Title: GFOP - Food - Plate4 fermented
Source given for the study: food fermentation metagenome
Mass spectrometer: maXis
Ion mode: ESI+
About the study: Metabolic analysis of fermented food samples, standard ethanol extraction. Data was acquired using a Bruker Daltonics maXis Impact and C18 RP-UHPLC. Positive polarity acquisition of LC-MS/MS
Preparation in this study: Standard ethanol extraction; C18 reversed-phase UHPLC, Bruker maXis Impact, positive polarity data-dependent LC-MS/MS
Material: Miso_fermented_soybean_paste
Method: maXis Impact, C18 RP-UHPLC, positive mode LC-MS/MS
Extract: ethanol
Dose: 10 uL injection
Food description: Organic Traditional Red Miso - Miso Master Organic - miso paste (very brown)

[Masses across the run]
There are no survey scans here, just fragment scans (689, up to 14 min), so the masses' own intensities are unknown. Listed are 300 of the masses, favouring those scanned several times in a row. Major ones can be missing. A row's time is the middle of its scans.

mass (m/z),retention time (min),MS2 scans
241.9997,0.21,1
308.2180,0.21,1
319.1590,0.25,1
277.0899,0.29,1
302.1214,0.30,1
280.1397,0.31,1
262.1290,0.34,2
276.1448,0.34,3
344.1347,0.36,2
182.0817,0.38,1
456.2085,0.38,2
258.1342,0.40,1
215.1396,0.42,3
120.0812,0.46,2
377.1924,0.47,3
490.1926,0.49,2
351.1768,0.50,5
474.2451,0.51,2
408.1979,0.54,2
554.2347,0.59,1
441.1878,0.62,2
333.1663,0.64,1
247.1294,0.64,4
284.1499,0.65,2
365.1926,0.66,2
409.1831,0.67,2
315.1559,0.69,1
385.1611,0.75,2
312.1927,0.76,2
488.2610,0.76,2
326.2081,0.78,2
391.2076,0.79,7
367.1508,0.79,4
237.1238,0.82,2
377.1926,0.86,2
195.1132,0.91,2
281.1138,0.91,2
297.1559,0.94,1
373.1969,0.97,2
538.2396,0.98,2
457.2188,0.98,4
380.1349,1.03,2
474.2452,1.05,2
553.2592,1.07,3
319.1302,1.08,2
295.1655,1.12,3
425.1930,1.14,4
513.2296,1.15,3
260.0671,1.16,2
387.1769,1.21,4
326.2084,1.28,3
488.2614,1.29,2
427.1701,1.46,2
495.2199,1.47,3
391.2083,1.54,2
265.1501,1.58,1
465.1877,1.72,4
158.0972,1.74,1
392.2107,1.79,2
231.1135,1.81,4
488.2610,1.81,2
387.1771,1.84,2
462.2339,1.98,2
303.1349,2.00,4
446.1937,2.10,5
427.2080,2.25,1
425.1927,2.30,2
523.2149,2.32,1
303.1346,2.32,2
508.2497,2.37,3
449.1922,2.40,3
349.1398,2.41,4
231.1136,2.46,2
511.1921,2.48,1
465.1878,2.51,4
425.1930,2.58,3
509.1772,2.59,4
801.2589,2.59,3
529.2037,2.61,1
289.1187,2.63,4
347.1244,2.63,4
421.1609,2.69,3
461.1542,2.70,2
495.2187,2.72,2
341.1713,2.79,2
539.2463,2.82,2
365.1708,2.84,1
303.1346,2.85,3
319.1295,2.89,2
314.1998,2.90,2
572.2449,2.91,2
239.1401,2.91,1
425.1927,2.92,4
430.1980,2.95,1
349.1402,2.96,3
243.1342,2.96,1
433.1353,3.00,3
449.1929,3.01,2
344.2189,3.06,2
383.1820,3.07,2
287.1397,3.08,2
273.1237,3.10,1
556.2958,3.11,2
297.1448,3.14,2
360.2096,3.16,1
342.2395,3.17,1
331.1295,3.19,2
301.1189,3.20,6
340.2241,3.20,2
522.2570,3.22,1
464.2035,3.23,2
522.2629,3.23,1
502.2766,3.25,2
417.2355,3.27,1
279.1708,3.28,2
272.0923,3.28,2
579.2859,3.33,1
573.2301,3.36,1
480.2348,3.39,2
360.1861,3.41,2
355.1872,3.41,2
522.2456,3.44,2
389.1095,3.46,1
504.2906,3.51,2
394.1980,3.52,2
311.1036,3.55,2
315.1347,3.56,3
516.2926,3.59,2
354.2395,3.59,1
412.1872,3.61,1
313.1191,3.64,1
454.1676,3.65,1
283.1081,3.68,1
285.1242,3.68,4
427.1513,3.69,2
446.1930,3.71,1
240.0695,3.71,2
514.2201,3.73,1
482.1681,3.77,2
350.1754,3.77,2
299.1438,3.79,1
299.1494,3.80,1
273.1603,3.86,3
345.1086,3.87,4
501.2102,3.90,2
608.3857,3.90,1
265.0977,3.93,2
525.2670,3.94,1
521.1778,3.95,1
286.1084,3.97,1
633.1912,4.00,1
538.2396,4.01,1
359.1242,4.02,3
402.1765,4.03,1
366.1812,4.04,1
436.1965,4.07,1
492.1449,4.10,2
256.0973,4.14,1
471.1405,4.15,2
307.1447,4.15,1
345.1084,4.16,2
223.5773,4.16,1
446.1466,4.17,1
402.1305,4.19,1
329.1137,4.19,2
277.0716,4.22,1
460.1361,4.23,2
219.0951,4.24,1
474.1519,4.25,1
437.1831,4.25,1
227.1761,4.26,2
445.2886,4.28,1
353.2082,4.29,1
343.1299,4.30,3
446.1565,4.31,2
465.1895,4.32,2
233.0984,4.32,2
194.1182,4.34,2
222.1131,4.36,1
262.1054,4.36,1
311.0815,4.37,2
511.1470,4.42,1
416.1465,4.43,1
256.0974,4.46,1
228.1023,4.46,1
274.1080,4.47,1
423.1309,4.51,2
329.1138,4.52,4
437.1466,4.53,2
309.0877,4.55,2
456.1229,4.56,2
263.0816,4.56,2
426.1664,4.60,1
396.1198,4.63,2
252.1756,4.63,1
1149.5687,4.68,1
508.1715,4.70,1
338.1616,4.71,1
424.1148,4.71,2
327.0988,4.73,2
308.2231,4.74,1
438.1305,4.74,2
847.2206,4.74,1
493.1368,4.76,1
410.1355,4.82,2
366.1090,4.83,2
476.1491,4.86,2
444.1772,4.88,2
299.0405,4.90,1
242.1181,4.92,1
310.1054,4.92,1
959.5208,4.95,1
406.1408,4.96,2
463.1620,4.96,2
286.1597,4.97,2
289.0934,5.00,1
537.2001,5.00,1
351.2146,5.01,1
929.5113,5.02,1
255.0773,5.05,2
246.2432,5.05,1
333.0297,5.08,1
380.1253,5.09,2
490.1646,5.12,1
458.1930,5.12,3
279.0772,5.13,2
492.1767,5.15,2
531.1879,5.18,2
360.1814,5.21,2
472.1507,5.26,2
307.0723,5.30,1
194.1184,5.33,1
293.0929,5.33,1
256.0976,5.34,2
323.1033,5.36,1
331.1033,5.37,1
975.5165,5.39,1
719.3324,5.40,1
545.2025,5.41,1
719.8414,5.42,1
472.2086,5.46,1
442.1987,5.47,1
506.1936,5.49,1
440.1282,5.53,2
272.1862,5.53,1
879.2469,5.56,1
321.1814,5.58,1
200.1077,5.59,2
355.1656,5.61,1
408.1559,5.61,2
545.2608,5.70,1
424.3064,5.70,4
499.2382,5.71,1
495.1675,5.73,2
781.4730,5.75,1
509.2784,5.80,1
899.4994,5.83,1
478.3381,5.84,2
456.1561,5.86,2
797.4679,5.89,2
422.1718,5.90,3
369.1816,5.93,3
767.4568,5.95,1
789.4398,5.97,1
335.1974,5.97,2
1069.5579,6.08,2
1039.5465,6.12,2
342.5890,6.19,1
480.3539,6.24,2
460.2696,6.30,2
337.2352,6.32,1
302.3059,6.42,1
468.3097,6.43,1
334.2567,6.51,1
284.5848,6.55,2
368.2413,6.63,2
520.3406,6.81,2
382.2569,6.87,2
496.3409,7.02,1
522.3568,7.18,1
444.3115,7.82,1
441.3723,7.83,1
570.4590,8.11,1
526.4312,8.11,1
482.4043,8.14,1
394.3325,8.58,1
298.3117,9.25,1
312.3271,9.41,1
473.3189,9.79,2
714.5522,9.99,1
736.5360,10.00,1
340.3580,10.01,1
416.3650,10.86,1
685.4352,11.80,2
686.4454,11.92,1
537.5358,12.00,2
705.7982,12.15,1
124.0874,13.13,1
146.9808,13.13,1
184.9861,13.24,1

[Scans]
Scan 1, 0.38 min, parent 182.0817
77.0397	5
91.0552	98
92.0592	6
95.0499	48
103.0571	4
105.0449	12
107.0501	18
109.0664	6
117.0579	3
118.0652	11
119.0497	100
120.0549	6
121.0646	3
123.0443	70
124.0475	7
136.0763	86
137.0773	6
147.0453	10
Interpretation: [M+H]+, C9H11NO3, NC(Cc1ccc(O)cc1)C(=O)O, Tyrosine [level 2].
Peak formulas, by exact mass:
  147.0453 C9H7O2+ loss of H2O + NH3
  136.0763 C8H10NO+ tyrosine immonium
  123.0443 C7H7O2+ loss of C2H5NO
  121.0646 C8H9O+ loss of CH3NO2
  119.0497 C8H7O+ loss of CH5NO2
  118.0652 C8H8N+ loss of CH2O2 + H2O
  107.0501 C7H7O+ hydroxybenzyl
  95.0499 C6H7O+ (*c1ccc(O)cc1)
  91.0552 C7H7+ benzyl/tropylium
  77.0397 C6H5+ phenyl

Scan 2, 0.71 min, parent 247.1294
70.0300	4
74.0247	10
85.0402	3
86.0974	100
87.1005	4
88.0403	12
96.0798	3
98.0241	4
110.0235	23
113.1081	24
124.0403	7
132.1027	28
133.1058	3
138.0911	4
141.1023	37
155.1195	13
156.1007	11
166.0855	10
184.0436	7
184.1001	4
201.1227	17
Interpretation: [M+H]+ of C10H18N2O5; a weak lead is aspartylleucine, CC(C)CC(NC(=O)C(N)CC(=O)O)C(=O)O or something close to it.
Peak formulas, by exact mass:
  141.1023 C7H13N2O+
  132.1027 C6H14NO2+
  124.0403 C6H6NO2+
  113.1081 C6H13N2+
  110.0235 C5H4NO2+
  88.0403 C3H6NO2+
  86.0974 C5H12N+
  74.0247 C2H4NO2+

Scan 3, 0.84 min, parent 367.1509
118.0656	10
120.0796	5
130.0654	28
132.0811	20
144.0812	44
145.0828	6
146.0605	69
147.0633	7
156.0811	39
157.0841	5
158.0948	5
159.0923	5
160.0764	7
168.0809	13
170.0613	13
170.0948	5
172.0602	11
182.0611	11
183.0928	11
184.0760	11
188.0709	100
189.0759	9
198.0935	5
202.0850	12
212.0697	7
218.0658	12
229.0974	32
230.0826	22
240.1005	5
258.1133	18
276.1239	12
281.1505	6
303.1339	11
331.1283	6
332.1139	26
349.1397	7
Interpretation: 1-beta-D-Glucopyranosyl-L-tryptophan, C17H22N2O7, [M+H]+, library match (level 2). SMILES c12ccccc1n(C1OC(CO)C(O)C(O)C1O)cc2CC(N)C(=O)O.
Peak formulas, by exact mass:
  332.1139 C17H18NO6+ loss of H2O + NH3
  303.1339 C16H19N2O4+ loss of CH2O2 + H2O
  276.1239 C15H18NO4+ loss of C2H5NO3
  258.1133 C15H16NO3+
  230.0826 C13H12NO3+
  229.0974 C13H13N2O2+
  218.0658 C8H12NO6+
  188.0709 C11H10NO2+
  184.0760 C12H10NO+
  183.0928 C12H11N2+
  182.0611 C12H8NO+
  172.0602 C7H10NO4+
  170.0613 C11H8NO+
  168.0809 C12H10N+
  160.0764 C10H10NO+
  159.0923 C10H11N2+ tryptophan immonium
  156.0811 C11H10N+
  146.0605 C9H8NO+
  144.0812 C10H10N+
  132.0811 C9H10N+
  130.0654 C9H8N+ indolylmethyl (quinolinium)
  118.0656 C8H8N+

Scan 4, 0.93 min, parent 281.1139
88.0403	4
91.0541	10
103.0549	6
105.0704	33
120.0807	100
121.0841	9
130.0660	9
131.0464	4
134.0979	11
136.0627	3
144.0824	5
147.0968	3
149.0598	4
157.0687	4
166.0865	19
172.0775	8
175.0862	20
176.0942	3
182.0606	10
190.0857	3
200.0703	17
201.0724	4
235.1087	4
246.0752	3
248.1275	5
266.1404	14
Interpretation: Asp-Phe, NC(CC(=O)O)C(=O)NC(Cc1ccccc1)C(=O)O or a close isomer (C13H16N2O5, [M+H]+).
Peak formulas, by exact mass:
  200.0703 C12H10NO2+
  182.0606 C12H8NO+
  175.0862 C10H11N2O+
  166.0865 C9H12NO2+
  149.0598 C9H9O2+
  130.0660 C9H8N+
  120.0807 C8H10N+
  105.0704 C8H9+
  103.0549 C8H7+
  91.0541 C7H7+
  88.0403 C3H6NO2+

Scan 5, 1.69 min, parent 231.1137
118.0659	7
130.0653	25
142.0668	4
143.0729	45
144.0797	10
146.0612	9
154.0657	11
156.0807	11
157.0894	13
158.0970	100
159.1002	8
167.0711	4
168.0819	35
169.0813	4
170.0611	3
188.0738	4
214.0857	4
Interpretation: C13H14N2O2, seen as [M+H]+. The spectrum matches Tetrahydroharman-3-carboxylic acid, C(=O)(O)C1Cc2c([nH]c3ccccc23)C(C)N1 (MSI level 2).
Peak formulas, by exact mass:
  168.0819 C12H10N+ loss of CH5NO2
  158.0970 C11H12N+ loss of C2H3NO2
  157.0894 C11H11N+•
  156.0807 C11H10N+ loss of C2H5NO2
  154.0657 C11H8N+ loss of C2H7NO2
  146.0612 C9H8NO+ loss of C4H7NO
  143.0729 C10H9N+•
  130.0653 C9H8N+ indolylmethyl (quinolinium)
  118.0659 C8H8N+

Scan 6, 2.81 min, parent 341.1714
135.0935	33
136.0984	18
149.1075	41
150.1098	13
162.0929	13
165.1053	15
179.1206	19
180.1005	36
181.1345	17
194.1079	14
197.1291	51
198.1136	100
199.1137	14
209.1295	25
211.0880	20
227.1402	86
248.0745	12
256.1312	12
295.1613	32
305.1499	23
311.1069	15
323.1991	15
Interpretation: [M+H]+ of C16H24N2O6; a weak lead is Miridesap, O=C(O)C1CCCN1C(=O)CCCCC(=O)N1CCCC1C(=O)O or something close to it.
Peak formulas, by exact mass:
  305.1499 C16H21N2O4+ loss of 2 H2O
  256.1312 C13H20O5+•
  227.1402 C11H19N2O3+
  211.0880 C13H11N2O+
  209.1295 C11H17N2O2+
  198.1136 C10H16NO3+
  197.1291 C10H17N2O2+
  181.1345 C10H17N2O+
  149.1075 C9H13N2+
Candidates for C16H24N2O6 [M+H]+, with the chance of each:
  Miridesap, O=C(O)C1CCCN1C(=O)CCCCC(=O)N1CCCC1C(=O)O: 47%
  other: 53%

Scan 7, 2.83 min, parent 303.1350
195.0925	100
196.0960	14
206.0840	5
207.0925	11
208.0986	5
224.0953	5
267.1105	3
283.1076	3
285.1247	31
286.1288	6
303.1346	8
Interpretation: Tentatively Aspergillspin B, OCC(O)C(O)CC(O)c1nccc2c1[nH]c1ccccc12 (C16H18N2O4, [M+H]+). Class: Harmala alkaloids.
Peak formulas, by exact mass:
  303.1346 precursor
  285.1247 C16H17N2O3+ loss of H2O
  207.0925 C14H11N2+
  195.0925 C13H11N2+
Candidates for C16H18N2O4 [M+H]+, with the chance of each:
  Aspergillspin B, OCC(O)C(O)CC(O)c1nccc2c1[nH]c1ccccc12: 63%
  other: 37%

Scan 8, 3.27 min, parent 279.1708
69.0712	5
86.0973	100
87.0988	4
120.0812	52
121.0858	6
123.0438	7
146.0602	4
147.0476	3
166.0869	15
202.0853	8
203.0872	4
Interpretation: [M+H]+ of C15H22N2O3; a weak lead is H-Leu-Phe-OH, CC(C)CC(N)C(=O)NC(Cc1ccccc1)C(=O)O or something close to it.
Peak formulas, by exact mass:
  166.0869 C9H12NO2+
  146.0602 C9H8NO+
  123.0438 C7H7O2+
  120.0812 C8H10N+
  86.0973 C5H12N+

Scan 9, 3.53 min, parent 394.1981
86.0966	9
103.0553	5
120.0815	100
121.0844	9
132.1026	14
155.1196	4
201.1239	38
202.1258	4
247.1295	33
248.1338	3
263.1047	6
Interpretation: [M+H]+ of C19H27N3O6; a weak lead is Phe-Leu-Asp, CC(C)CC(NC(=O)C(N)Cc1ccccc1)C(=O)NC(CC(=O)O)C(=O)O or something close to it.
Peak formulas, by exact mass:
  247.1295 C10H19N2O5+
  201.1239 C9H17N2O3+
  132.1026 C6H14NO2+
  120.0815 C8H10N+
  103.0553 C8H7+
  86.0966 C5H12N+

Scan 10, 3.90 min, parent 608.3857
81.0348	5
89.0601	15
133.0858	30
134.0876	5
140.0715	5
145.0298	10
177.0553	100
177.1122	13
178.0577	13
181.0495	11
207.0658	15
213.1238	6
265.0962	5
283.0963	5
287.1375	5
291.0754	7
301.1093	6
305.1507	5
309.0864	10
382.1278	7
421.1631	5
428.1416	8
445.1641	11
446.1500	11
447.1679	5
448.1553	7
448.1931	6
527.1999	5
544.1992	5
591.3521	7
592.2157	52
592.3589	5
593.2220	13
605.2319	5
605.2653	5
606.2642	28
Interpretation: [M+NH4]+ of C26H54O14, probably HO-PEG13-OH, OCCOCCOCCOCCOCCOCCOCCOCCOCCOCCOCCOCCOCCO. This scan alone may not settle the call.
Peak formulas, by exact mass:
  207.0658 C11H11O4+
  181.0495 C9H9O4+
  177.1122 C8H17O4+ (*CCOCCOCCOCCO)
  177.0553 C10H9O3+
  145.0298 C9H5O2+
  133.0858 C6H13O3+ (*CCOCCOCCO)
  89.0601 C4H9O2+ (*CCOCCO)
Candidates for C26H54O14 [M+NH4]+, with the chance of each:
  HO-PEG13-OH, OCCOCCOCCOCCOCCOCCOCCOCCOCCOCCOCCOCCOCCO: 79%
  other: 21%

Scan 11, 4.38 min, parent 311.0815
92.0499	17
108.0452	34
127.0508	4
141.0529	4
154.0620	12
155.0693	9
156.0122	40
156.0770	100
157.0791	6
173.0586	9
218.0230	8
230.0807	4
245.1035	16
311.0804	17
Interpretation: Neutral formula C12H14N4O4S ([M+H]+); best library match Sulfadimethoxine, SMILES COc1cc(NS(=O)(=O)c2ccc(N)cc2)nc(OC)n1. Ambiguous: Sulfadoxine (COc1ncnc(NS(=O)(=O)c2ccc(N)cc2)c1OC) fits too.
Peak formulas, by exact mass:
  311.0804 precursor
  245.1035 C12H13N4O2+ loss of H2O2S
  218.0230 C6H8N3O4S+ loss of C6H7N
  156.0770 C6H10N3O2+
  156.0122 C6H6NO2S+
  154.0620 C6H8N3O2+
  127.0508 C5H7N2O2+
  108.0452 C6H6NO+
  92.0499 C6H6N+

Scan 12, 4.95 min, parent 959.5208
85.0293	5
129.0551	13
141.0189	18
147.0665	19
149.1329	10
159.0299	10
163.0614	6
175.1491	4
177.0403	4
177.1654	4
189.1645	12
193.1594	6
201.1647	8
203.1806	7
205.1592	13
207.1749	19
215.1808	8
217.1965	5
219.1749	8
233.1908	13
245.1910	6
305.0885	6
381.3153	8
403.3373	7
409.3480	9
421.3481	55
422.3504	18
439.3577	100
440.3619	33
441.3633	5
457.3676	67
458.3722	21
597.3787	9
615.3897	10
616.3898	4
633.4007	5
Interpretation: [M+H]+ of C48H78O19; a weak lead is CC1OC(OC2C(OC3C(OC4CCC5(C)C(CCC6(C)C5CC=C5C7CC(C)(CO)CC(O)C7(C)CCC56C)C4(C)CO)OC(C(=O)O)C(O)C3O)OC(CO)C(O)C2O)C(O)C(O)C1O or something close to it.
Peak formulas, by exact mass:
  633.4007 C36H57O9+
  615.3897 C36H55O8+
  597.3787 C36H53O7+
  457.3676 C30H49O3+
  439.3577 C30H47O2+
  421.3481 C30H45O+
  409.3480 C29H45O+
  403.3373 C30H43+
  381.3153 C27H41O+
  305.0885 C12H17O9+
  245.1910 C17H25O+
  233.1908 C16H25O+
  219.1749 C15H23O+
  217.1965 C16H25+
  215.1808 C16H23+
  207.1749 C14H23O+
  205.1592 C14H21O+
  203.1806 C15H23+
  201.1647 C15H21+
  193.1594 C13H21O+
  189.1645 C14H21+
  177.0403 C6H9O6+
  175.1491 C13H19+
  163.0614 C6H11O5+
  159.0299 C6H7O5+
  149.1329 C11H17+
  147.0665 C6H11O4+
  141.0189 C6H5O4+
  129.0551 C6H9O3+
  85.0293 C4H5O2+
Candidates for C48H78O19 [M+H]+, with the chance of each:
  CC1OC(OC2C(OC3C(OC4CCC5(C)C(CCC6(C)C5CC=C5C7CC(C)(CO)CC(O)C7(C)CCC56C)C4(C)CO)OC(C(=O)O)C(O)C3O)OC(CO)C(O)C2O)C(O)C(O)C1O: 26%
  soyasaponin A3, CC1OC(OC2C(OC3C(OC4CCC5(C)C(CCC6(C)C5CC=C5C7CC(C)(C)C(O)C(O)C7(C)CCC56C)C4(C)CO)OC(C(=O)O)C(O)C3O)OC(CO)C(O)C2O)C(O)C(O)C1O: 11%
  CC1OC(OC2C(OC3C(OC4CCC5(C)C(CCC6(C)C5CC=C5C7CC(C)(CO)C(C)C(O)C7(C)CCC56C)C4CO)OC(C(=O)O)C(O)C3O)OC(CO)C(O)C2O)C(O)C(O)C1O: 5%
  other: 58%

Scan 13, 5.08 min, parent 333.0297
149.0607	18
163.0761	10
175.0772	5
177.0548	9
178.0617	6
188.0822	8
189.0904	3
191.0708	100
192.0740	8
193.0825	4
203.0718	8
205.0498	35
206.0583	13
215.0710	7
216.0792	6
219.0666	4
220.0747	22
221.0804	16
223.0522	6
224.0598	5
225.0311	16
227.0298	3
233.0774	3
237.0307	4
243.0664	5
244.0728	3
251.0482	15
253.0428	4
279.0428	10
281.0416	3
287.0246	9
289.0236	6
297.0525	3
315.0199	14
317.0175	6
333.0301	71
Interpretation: [M+H]+ of 3-(3,3-dichloro-2-hydroxypropyl)-6,8-dimethoxyisochromen-1-one (C14H14Cl2O5); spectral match. COc1cc(OC)c2c(=O)oc(CC(O)C(Cl)Cl)cc2c1.
Peak formulas, by exact mass:
  333.0301 precursor
  315.0199 C14H13Cl2O4+ loss of H2O
  297.0525 C14H14ClO5+ loss of HCl
  287.0246 C13H13Cl2O3+ loss of CH2O2
  279.0428 C14H12ClO4+
  251.0482 C13H12ClO3+ loss of CH3ClO2
  225.0311 C11H10ClO3+
  223.0522 C12H12ClO2+
  219.0666 C12H11O4+ (*Cc1cc2cc(OC)cc(OC)c2c(=O)o1)
  215.0710 C13H11O3+
  206.0583 C11H10O4+•
  205.0498 C11H9O4+ (*c1cc2cc(OC)cc(OC)c2c(=O)o1)
  203.0718 C12H11O3+
  191.0708 C11H11O3+
  177.0548 C10H9O3+
  163.0761 C10H11O2+
  149.0607 C9H9O2+

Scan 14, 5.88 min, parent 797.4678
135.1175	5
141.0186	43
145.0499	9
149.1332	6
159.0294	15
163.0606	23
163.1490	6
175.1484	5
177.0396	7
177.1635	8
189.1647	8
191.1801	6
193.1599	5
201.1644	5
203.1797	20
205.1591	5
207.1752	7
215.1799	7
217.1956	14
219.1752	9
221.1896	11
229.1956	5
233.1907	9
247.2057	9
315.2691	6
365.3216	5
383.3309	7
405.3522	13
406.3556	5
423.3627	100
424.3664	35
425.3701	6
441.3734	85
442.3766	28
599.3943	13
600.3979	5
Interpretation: [M+H]+ of C42H68O14; a weak lead is Soyasaponin III, CC1(C)CC(O)C2(C)CCC3(C)C(=CCC4C5(C)CCC(OC6OC(C(=O)O)C(O)C(O)C6OC6OC(CO)C(O)C(O)C6O)C(C)(CO)C5CCC43C)C2C1 or something close to it. Class: Prenol lipids.
Peak formulas, by exact mass:
  599.3943 C36H55O7+
  441.3734 C30H49O2+
  423.3627 C30H47O+
  405.3522 C30H45+
  383.3309 C27H43O+
  365.3216 C27H41+
  315.2691 C22H35O+
  247.2057 C17H27O+
  233.1907 C16H25O+
  229.1956 C17H25+
  219.1752 C15H23O+
  217.1956 C16H25+
  215.1799 C16H23+
  207.1752 C14H23O+
  205.1591 C14H21O+
  203.1797 C15H23+
  201.1644 C15H21+
  193.1599 C13H21O+
  191.1801 C14H23+
  189.1647 C14H21+
  177.1635 C13H21+
  177.0396 C6H9O6+
  175.1484 C13H19+
  163.1490 C12H19+
  163.0606 C6H11O5+
  159.0294 C6H7O5+
  149.1332 C11H17+
  145.0499 C6H9O4+
  141.0186 C6H5O4+
  135.1175 C10H15+

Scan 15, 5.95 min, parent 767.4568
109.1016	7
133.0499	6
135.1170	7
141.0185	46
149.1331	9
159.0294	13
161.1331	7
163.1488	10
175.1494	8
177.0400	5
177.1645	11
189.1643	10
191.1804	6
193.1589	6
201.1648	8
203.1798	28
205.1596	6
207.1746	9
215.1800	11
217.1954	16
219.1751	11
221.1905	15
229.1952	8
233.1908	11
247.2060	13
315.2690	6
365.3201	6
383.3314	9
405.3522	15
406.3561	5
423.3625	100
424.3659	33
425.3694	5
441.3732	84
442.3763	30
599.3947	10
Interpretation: [M+H]+ of C41H66O13; probably Soyasaponin IV, CC1(C)CC(O)C2(C)CCC3(C)C(=CCC4C5(C)CCC(OC6OC(C(=O)O)C(O)C(O)C6OC6OCC(O)C(O)C6O)C(C)(CO)C5CCC43C)C2C1 or a near isomer.
Peak formulas, by exact mass:
  599.3947 C36H55O7+
  441.3732 C30H49O2+
  423.3625 C30H47O+
  405.3522 C30H45+
  383.3314 C27H43O+
  365.3201 C27H41+
  315.2690 C22H35O+
  247.2060 C17H27O+
  233.1908 C16H25O+
  229.1952 C17H25+
  221.1905 C15H25O+
  219.1751 C15H23O+
  217.1954 C16H25+
  215.1800 C16H23+
  207.1746 C14H23O+
  205.1596 C14H21O+
  203.1798 C15H23+
  201.1648 C15H21+
  193.1589 C13H21O+
  191.1804 C14H23+
  189.1643 C14H21+
  177.1645 C13H21+
  177.0400 C6H9O6+
  175.1494 C13H19+
  163.1488 C12H19+
  161.1331 C12H17+
  159.0294 C6H7O5+
  149.1331 C11H17+
  141.0185 C6H5O4+
  135.1170 C10H15+
  133.0499 C5H9O4+
  109.1016 C8H13+
Candidates for C41H66O13 [M+H]+, with the chance of each:
  Soyasaponin IV, CC1(C)CC(O)C2(C)CCC3(C)C(=CCC4C5(C)CCC(OC6OC(C(=O)O)C(O)C(O)C6OC6OCC(O)C(O)C6O)C(C)(CO)C5CCC43C)C2C1: 31%
  CC1(C)CC(O)C2(C)CCC3(C)C(=CCC4C5(C)CCC(OC6OC(C(=O)O)C(O)C(O)C6OC6OC(CO)C(O)C6O)C(C)(CO)C5CCC43C)C2C1: 5%
  other: 64%

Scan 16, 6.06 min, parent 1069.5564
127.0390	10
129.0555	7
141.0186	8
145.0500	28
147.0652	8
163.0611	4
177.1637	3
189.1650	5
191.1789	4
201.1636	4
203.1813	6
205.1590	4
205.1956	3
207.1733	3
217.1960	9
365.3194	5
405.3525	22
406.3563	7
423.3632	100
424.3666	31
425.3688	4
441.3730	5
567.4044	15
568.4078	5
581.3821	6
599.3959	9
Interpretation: [M+H]+ of C54H84O21; probably Soyasaponin bg, CC1=C(O)C(=O)CC(OC2CC(C)(C)CC3C4=CCC5C6(C)CCC(OC7OC(C(=O)O)C(O)C(O)C7OC7OC(CO)C(O)C(O)C7OC7OC(C)C(O)C(O)C7O)C(C)(CO)C6CCC5(C)C4(C)CCC23C)O1 or a near isomer.
Peak formulas, by exact mass:
  599.3959 C36H55O7+
  441.3730 C30H49O2+
  423.3632 C30H47O+
  405.3525 C30H45+
  217.1960 C16H25+
  205.1590 C14H21O+
  189.1650 C14H21+
  147.0652 C6H11O4+
  145.0500 C6H9O4+
  141.0186 C6H5O4+
  129.0555 C6H9O3+
  127.0390 C6H7O3+

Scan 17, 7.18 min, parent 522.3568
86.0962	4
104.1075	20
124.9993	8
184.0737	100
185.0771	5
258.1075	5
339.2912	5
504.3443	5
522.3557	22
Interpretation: Level 3: LPC 18:1 | C26H52NO7P | [M+H]+. The chain is known only by its carbons and double bonds.
Peak formulas, by exact mass:
  522.3557 precursor
  339.2912 C21H39O3+
  184.0737 C5H15NO4P+
  124.9993 C2H6O4P+
  104.1075 C5H14NO+

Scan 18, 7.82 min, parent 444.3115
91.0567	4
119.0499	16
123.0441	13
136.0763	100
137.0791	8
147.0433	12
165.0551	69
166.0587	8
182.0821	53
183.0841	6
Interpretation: [M+H]+ of FA 18:2 amide of tyrosine, C27H41NO4; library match, given at the level the spectrum supports. The chain is known only by its carbons and double bonds.
Peak formulas, by exact mass:
  182.0821 C9H12NO3+
  165.0551 C9H9O3+
  136.0763 C8H10NO+
  123.0441 C7H7O2+
  119.0499 C8H7O+

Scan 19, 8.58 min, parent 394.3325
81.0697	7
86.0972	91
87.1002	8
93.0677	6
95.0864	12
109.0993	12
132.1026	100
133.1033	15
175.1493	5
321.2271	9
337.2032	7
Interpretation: Tentatively the lipid FA 18:2 amide of leucine (C24H43NO3, [M+H]+).
Peak formulas, by exact mass:
  175.1493 C13H19+
  132.1026 C6H14NO2+
  95.0864 C7H11+
  86.0972 C5H12N+
  81.0697 C6H9+

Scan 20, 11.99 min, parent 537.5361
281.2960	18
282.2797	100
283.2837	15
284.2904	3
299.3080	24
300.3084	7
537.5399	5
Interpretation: [M+H]+ of C34H68N2O2; a weak lead is N-[2-(hexadecanoylamino)ethyl]hexadecanamide, CCCCCCCCCCCCCCCC(=O)NCCNC(=O)CCCCCCCCCCCCCCC or something close to it.
Peak formulas, by exact mass:
  537.5399 precursor
  282.2797 C18H36NO+
  281.2960 C18H37N2+

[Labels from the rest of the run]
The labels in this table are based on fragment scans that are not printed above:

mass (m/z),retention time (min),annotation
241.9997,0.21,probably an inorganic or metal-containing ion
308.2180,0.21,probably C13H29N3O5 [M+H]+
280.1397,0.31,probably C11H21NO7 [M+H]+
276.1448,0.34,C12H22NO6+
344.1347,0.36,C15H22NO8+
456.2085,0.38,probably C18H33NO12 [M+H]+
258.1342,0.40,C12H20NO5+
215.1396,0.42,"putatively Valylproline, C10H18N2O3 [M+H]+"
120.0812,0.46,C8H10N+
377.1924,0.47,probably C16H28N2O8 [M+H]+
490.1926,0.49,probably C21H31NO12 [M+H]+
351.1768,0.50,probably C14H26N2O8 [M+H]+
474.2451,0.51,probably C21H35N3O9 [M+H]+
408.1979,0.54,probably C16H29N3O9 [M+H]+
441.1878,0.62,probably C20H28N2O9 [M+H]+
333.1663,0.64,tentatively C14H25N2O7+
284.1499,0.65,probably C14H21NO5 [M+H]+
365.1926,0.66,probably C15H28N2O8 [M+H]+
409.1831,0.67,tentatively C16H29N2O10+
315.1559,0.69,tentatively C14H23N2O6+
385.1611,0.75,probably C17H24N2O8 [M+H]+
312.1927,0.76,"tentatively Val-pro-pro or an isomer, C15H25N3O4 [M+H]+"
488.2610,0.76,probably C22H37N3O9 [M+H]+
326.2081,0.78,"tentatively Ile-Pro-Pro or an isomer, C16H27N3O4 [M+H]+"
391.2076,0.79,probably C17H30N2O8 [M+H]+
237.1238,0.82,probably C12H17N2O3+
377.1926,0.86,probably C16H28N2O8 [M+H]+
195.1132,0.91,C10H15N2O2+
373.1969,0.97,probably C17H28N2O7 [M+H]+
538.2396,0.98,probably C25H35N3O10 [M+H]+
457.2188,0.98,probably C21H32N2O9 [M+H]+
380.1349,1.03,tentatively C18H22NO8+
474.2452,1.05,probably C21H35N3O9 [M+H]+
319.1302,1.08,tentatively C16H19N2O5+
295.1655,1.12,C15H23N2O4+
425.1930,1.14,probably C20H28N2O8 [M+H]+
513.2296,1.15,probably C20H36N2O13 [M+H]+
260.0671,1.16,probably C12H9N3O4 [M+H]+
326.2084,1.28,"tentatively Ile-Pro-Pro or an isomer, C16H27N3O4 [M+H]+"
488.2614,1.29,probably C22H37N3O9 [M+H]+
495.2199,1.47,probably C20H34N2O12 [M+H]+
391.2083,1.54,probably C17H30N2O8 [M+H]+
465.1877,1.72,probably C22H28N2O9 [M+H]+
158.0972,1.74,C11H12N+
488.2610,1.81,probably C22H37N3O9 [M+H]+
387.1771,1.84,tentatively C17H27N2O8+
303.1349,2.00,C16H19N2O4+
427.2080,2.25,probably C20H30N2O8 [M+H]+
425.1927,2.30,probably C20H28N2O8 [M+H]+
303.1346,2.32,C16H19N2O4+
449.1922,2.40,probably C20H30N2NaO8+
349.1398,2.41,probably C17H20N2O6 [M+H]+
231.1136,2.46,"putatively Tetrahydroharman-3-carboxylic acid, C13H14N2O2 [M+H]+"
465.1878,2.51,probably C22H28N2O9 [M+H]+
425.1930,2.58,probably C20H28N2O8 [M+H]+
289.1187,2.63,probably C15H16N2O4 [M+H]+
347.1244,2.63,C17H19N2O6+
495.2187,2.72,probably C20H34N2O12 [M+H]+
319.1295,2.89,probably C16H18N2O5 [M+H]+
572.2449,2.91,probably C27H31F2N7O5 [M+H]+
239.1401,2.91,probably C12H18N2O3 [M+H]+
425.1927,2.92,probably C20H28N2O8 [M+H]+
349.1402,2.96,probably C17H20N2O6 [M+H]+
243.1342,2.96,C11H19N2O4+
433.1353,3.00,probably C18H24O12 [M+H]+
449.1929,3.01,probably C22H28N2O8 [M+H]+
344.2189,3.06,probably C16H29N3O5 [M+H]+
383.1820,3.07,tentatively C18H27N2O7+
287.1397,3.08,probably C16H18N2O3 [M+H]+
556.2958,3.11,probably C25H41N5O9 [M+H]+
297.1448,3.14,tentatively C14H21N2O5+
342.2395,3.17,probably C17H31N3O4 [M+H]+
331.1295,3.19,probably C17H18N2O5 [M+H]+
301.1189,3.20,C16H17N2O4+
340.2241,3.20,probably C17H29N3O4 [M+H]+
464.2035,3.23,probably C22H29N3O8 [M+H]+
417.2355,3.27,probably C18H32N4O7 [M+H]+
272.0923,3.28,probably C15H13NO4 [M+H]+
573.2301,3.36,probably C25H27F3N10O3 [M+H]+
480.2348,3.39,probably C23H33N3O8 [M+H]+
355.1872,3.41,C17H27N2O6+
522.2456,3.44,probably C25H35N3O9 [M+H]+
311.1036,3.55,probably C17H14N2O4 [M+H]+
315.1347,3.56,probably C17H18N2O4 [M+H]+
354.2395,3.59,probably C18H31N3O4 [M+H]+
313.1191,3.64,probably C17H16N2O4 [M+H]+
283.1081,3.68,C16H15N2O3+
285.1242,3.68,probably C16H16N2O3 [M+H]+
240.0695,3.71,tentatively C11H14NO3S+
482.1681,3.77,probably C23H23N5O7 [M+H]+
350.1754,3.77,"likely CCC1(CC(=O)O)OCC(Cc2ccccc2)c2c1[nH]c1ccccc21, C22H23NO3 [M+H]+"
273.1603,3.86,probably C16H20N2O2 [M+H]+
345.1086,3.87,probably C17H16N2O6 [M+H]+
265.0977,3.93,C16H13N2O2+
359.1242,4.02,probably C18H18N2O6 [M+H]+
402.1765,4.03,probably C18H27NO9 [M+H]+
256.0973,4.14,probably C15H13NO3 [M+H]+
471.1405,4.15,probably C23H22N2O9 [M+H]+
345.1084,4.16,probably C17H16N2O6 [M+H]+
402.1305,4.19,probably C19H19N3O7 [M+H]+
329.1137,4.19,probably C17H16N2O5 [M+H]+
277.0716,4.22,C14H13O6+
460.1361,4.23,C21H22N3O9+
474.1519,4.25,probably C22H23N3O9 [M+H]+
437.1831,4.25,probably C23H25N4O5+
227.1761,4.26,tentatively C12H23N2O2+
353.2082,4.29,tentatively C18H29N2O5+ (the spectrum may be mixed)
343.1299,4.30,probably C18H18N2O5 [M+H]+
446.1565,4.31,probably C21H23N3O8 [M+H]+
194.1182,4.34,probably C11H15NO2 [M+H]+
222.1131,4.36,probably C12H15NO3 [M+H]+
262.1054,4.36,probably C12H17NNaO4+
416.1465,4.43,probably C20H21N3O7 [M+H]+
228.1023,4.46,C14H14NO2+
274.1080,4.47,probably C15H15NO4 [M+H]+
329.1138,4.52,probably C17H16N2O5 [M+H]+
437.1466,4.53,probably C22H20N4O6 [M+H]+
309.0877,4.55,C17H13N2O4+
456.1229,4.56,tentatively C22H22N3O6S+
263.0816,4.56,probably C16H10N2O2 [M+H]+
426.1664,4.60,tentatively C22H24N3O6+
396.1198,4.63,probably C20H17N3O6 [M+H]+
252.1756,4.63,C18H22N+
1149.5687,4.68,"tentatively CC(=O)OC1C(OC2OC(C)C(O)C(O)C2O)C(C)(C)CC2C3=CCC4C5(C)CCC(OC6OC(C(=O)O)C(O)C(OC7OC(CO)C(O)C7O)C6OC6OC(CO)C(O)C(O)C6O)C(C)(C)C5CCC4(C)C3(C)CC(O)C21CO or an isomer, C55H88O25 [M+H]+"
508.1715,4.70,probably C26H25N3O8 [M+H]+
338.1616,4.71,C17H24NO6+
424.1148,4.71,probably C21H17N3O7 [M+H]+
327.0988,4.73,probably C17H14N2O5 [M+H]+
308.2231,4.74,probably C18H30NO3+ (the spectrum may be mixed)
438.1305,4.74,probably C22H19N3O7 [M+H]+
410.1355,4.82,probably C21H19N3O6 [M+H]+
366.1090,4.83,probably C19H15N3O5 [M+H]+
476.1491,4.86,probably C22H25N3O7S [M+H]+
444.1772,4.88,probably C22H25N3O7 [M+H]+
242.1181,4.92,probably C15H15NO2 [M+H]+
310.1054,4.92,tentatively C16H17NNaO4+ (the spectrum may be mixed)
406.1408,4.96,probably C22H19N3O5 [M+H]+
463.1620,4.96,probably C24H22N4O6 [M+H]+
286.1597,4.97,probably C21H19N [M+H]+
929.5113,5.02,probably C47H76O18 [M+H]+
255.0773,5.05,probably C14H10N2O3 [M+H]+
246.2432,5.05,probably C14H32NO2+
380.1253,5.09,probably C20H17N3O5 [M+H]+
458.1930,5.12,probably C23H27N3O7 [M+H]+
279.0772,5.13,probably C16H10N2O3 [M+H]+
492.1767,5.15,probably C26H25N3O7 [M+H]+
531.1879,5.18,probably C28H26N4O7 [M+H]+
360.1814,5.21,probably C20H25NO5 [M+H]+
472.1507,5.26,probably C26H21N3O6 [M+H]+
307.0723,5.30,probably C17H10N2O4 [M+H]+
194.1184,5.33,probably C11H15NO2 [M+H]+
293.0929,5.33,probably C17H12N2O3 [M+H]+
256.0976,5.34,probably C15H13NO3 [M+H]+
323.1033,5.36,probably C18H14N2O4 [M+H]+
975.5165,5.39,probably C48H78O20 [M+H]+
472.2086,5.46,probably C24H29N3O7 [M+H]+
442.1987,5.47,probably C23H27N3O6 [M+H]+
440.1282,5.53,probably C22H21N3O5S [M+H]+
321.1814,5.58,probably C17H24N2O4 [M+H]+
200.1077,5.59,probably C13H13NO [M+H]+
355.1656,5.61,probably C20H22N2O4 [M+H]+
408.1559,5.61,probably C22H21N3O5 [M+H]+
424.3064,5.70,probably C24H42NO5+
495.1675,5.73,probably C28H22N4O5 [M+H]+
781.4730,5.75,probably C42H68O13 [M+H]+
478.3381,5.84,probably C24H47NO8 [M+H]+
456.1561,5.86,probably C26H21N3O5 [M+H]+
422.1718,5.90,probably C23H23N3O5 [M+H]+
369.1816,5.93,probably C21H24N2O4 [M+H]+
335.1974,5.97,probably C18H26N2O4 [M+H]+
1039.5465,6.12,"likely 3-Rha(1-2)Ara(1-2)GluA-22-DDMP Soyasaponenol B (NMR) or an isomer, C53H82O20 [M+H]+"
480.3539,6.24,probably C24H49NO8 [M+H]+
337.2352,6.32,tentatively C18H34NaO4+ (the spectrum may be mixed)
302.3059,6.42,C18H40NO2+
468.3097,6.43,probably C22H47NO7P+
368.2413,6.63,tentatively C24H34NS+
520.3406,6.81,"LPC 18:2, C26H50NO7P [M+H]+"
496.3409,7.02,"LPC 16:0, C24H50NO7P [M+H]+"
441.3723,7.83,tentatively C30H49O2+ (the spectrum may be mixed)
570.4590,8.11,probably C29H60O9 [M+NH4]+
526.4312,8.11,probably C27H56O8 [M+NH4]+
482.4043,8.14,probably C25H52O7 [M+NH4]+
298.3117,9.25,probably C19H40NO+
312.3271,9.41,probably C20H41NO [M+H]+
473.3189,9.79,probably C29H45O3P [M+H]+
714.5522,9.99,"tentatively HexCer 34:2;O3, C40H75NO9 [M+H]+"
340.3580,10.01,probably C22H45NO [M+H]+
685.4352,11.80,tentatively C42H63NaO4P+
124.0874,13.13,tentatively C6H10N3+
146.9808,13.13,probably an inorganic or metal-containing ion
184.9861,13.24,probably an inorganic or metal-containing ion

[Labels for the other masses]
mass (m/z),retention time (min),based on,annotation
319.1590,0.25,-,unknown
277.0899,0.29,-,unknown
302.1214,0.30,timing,probably [M+Na]+ of the molecule that gives 280.1397 (C11H21NO7)
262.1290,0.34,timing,probably [M+H-H2O]+ of the molecule that gives 280.1397 (C11H21NO7)
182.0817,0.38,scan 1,"putatively Tyrosine, C9H11NO3 [M+H]+"
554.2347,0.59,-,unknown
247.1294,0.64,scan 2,"tentatively aspartylleucine or an isomer, C10H18N2O5 [M+H]+"
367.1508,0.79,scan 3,"putatively 1-beta-D-Glucopyranosyl-L-tryptophan, C17H22N2O7 [M+H]+"
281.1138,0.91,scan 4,"Asp-Phe or an isomer, C13H16N2O5 [M+H]+"
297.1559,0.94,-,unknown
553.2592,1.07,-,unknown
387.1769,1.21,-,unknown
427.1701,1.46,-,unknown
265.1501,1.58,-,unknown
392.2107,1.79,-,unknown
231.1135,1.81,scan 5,"putatively Tetrahydroharman-3-carboxylic acid, C13H14N2O2 [M+H]+"
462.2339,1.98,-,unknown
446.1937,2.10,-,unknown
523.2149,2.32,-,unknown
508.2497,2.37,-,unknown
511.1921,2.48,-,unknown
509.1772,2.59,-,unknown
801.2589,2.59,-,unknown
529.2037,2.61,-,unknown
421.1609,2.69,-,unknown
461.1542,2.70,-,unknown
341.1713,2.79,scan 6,"tentatively Miridesap or an isomer, C16H24N2O6 [M+H]+"
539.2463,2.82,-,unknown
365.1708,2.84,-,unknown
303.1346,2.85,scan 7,"tentatively Aspergillspin B, C16H18N2O4 [M+H]+"
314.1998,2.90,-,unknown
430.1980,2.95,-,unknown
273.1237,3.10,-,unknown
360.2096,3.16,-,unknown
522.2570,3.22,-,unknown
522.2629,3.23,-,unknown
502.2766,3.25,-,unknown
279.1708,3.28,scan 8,"tentatively H-Leu-Phe-OH or an isomer, C15H22N2O3 [M+H]+"
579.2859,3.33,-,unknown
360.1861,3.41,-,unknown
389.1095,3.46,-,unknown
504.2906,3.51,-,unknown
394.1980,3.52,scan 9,"tentatively Phe-Leu-Asp or an isomer, C19H27N3O6 [M+H]+"
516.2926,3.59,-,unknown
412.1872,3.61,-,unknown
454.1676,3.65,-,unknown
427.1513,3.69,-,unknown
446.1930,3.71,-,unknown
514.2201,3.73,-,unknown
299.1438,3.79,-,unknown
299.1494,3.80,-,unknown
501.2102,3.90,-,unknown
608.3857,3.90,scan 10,"likely HO-PEG13-OH, C26H54O14 [M+NH4]+, usually a lab contaminant"
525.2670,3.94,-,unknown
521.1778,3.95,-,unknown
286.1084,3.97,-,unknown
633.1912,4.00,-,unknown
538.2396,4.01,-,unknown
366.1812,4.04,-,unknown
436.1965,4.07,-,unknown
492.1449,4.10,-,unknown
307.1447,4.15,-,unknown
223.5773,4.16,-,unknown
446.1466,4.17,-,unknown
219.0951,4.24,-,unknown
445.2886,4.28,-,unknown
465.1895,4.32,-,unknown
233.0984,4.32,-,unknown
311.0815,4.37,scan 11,"putatively Sulfadimethoxine or an isomer, C12H14N4O4S [M+H]+, often an added standard"
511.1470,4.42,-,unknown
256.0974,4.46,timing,probably [M+H-H2O]+ of the molecule that gives 274.1080 (C15H15NO4)
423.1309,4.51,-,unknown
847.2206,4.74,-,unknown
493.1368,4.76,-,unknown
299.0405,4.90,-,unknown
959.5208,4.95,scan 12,"tentatively CC1OC(OC2C(OC3C(OC4CCC5(C)C(CCC6(C)C5CC=C5C7CC(C)(CO)CC(O)C7(C)CCC56C)C4(C)CO)OC(C(=O)O)C(O)C3O)OC(CO)C(O)C2O)C(O)C(O)C1O or an isomer, C48H78O19 [M+H]+"
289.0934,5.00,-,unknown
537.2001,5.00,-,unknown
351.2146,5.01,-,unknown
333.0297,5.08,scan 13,"putatively 3-(3,3-dichloro-2-hydroxypropyl)-6,8-dimethoxyisochromen-1-one, C14H14Cl2O5 [M+H]+"
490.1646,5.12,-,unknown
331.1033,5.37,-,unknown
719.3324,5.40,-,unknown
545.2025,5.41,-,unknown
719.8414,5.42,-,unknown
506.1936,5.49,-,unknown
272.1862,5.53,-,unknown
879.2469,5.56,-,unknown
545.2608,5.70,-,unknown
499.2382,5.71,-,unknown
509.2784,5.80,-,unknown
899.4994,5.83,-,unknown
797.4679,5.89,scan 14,"tentatively Soyasaponin III or an isomer, C42H68O14 [M+H]+"
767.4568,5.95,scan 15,"likely Soyasaponin IV or an isomer, C41H66O13 [M+H]+"
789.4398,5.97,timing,probably [M+Na]+ of the molecule that gives 767.4568 (likely Soyasaponin IV or an isomer)
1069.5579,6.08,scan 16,"likely Soyasaponin bg or an isomer, C54H84O21 [M+H]+"
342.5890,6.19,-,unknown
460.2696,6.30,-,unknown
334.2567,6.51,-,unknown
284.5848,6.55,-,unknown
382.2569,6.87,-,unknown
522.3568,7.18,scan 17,"LPC 18:1, C26H52NO7P [M+H]+"
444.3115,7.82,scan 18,"putatively FA 18:2 amide of tyrosine, C27H41NO4 [M+H]+"
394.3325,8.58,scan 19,"tentatively FA 18:2 amide of leucine, C24H43NO3 [M+H]+"
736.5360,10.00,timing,probably [M+Na]+ of the molecule that gives 714.5522 (tentatively HexCer 34:2;O3)
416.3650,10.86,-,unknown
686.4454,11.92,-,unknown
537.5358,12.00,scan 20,"tentatively N-[2-(hexadecanoylamino)ethyl]hexadecanamide or an isomer, C34H68N2O2 [M+H]+, usually a lab contaminant"
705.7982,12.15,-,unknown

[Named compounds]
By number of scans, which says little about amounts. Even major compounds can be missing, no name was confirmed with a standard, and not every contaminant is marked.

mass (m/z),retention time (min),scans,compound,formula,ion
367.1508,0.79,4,putatively 1-beta-D-Glucopyranosyl-L-tryptophan,C17H22N2O7,[M+H]+
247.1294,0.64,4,tentatively aspartylleucine or an isomer,C10H18N2O5,[M+H]+
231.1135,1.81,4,putatively Tetrahydroharman-3-carboxylic acid,C13H14N2O2,[M+H]+
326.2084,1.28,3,tentatively Ile-Pro-Pro or an isomer,C16H27N3O4,[M+H]+
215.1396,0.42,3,putatively Valylproline,C10H18N2O3,[M+H]+
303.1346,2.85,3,tentatively Aspergillspin B,C16H18N2O4,[M+H]+
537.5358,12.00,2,"tentatively N-[2-(hexadecanoylamino)ethyl]hexadecanamide or an isomer, usually a lab contaminant",C34H68N2O2,[M+H]+
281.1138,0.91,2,Asp-Phe or an isomer,C13H16N2O5,[M+H]+
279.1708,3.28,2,tentatively H-Leu-Phe-OH or an isomer,C15H22N2O3,[M+H]+
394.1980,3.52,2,tentatively Phe-Leu-Asp or an isomer,C19H27N3O6,[M+H]+
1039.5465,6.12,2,likely 3-Rha(1-2)Ara(1-2)GluA-22-DDMP Soyasaponenol B (NMR) or an isomer,C53H82O20,[M+H]+
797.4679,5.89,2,tentatively Soyasaponin III or an isomer,C42H68O14,[M+H]+
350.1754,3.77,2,likely CCC1(CC(=O)O)OCC(Cc2ccccc2)c2c1[nH]c1ccccc21,C22H23NO3,[M+H]+
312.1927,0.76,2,tentatively Val-pro-pro or an isomer,C15H25N3O4,[M+H]+
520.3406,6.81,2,LPC 18:2,C26H50NO7P,[M+H]+
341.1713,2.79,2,tentatively Miridesap or an isomer,C16H24N2O6,[M+H]+
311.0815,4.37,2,"putatively Sulfadimethoxine or an isomer, often an added standard",C12H14N4O4S,[M+H]+
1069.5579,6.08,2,likely Soyasaponin bg or an isomer,C54H84O21,[M+H]+
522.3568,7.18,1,LPC 18:1,C26H52NO7P,[M+H]+
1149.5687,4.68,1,tentatively CC(=O)OC1C(OC2OC(C)C(O)C(O)C2O)C(C)(C)CC2C3=CCC4C5(C)CCC(OC6OC(C(=O)O)C(O)C(OC7OC(CO)C(O)C7O)C6OC6OC(CO)C(O)C(O)C6O)C(C)(C)C5CCC4(C)C3(C)CC(O)C21CO or an isomer,C55H88O25,[M+H]+
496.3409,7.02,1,LPC 16:0,C24H50NO7P,[M+H]+
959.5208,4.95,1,tentatively CC1OC(OC2C(OC3C(OC4CCC5(C)C(CCC6(C)C5CC=C5C7CC(C)(CO)CC(O)C7(C)CCC56C)C4(C)CO)OC(C(=O)O)C(O)C3O)OC(CO)C(O)C2O)C(O)C(O)C1O or an isomer,C48H78O19,[M+H]+
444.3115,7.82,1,putatively FA 18:2 amide of tyrosine,C27H41NO4,[M+H]+
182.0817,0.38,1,putatively Tyrosine,C9H11NO3,[M+H]+
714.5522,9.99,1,tentatively HexCer 34:2;O3,C40H75NO9,[M+H]+
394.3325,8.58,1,tentatively FA 18:2 amide of leucine,C24H43NO3,[M+H]+
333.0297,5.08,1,"putatively 3-(3,3-dichloro-2-hydroxypropyl)-6,8-dimethoxyisochromen-1-one",C14H14Cl2O5,[M+H]+
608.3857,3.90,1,"likely HO-PEG13-OH, usually a lab contaminant",C26H54O14,[M+NH4]+
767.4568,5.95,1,likely Soyasaponin IV or an isomer,C41H66O13,[M+H]+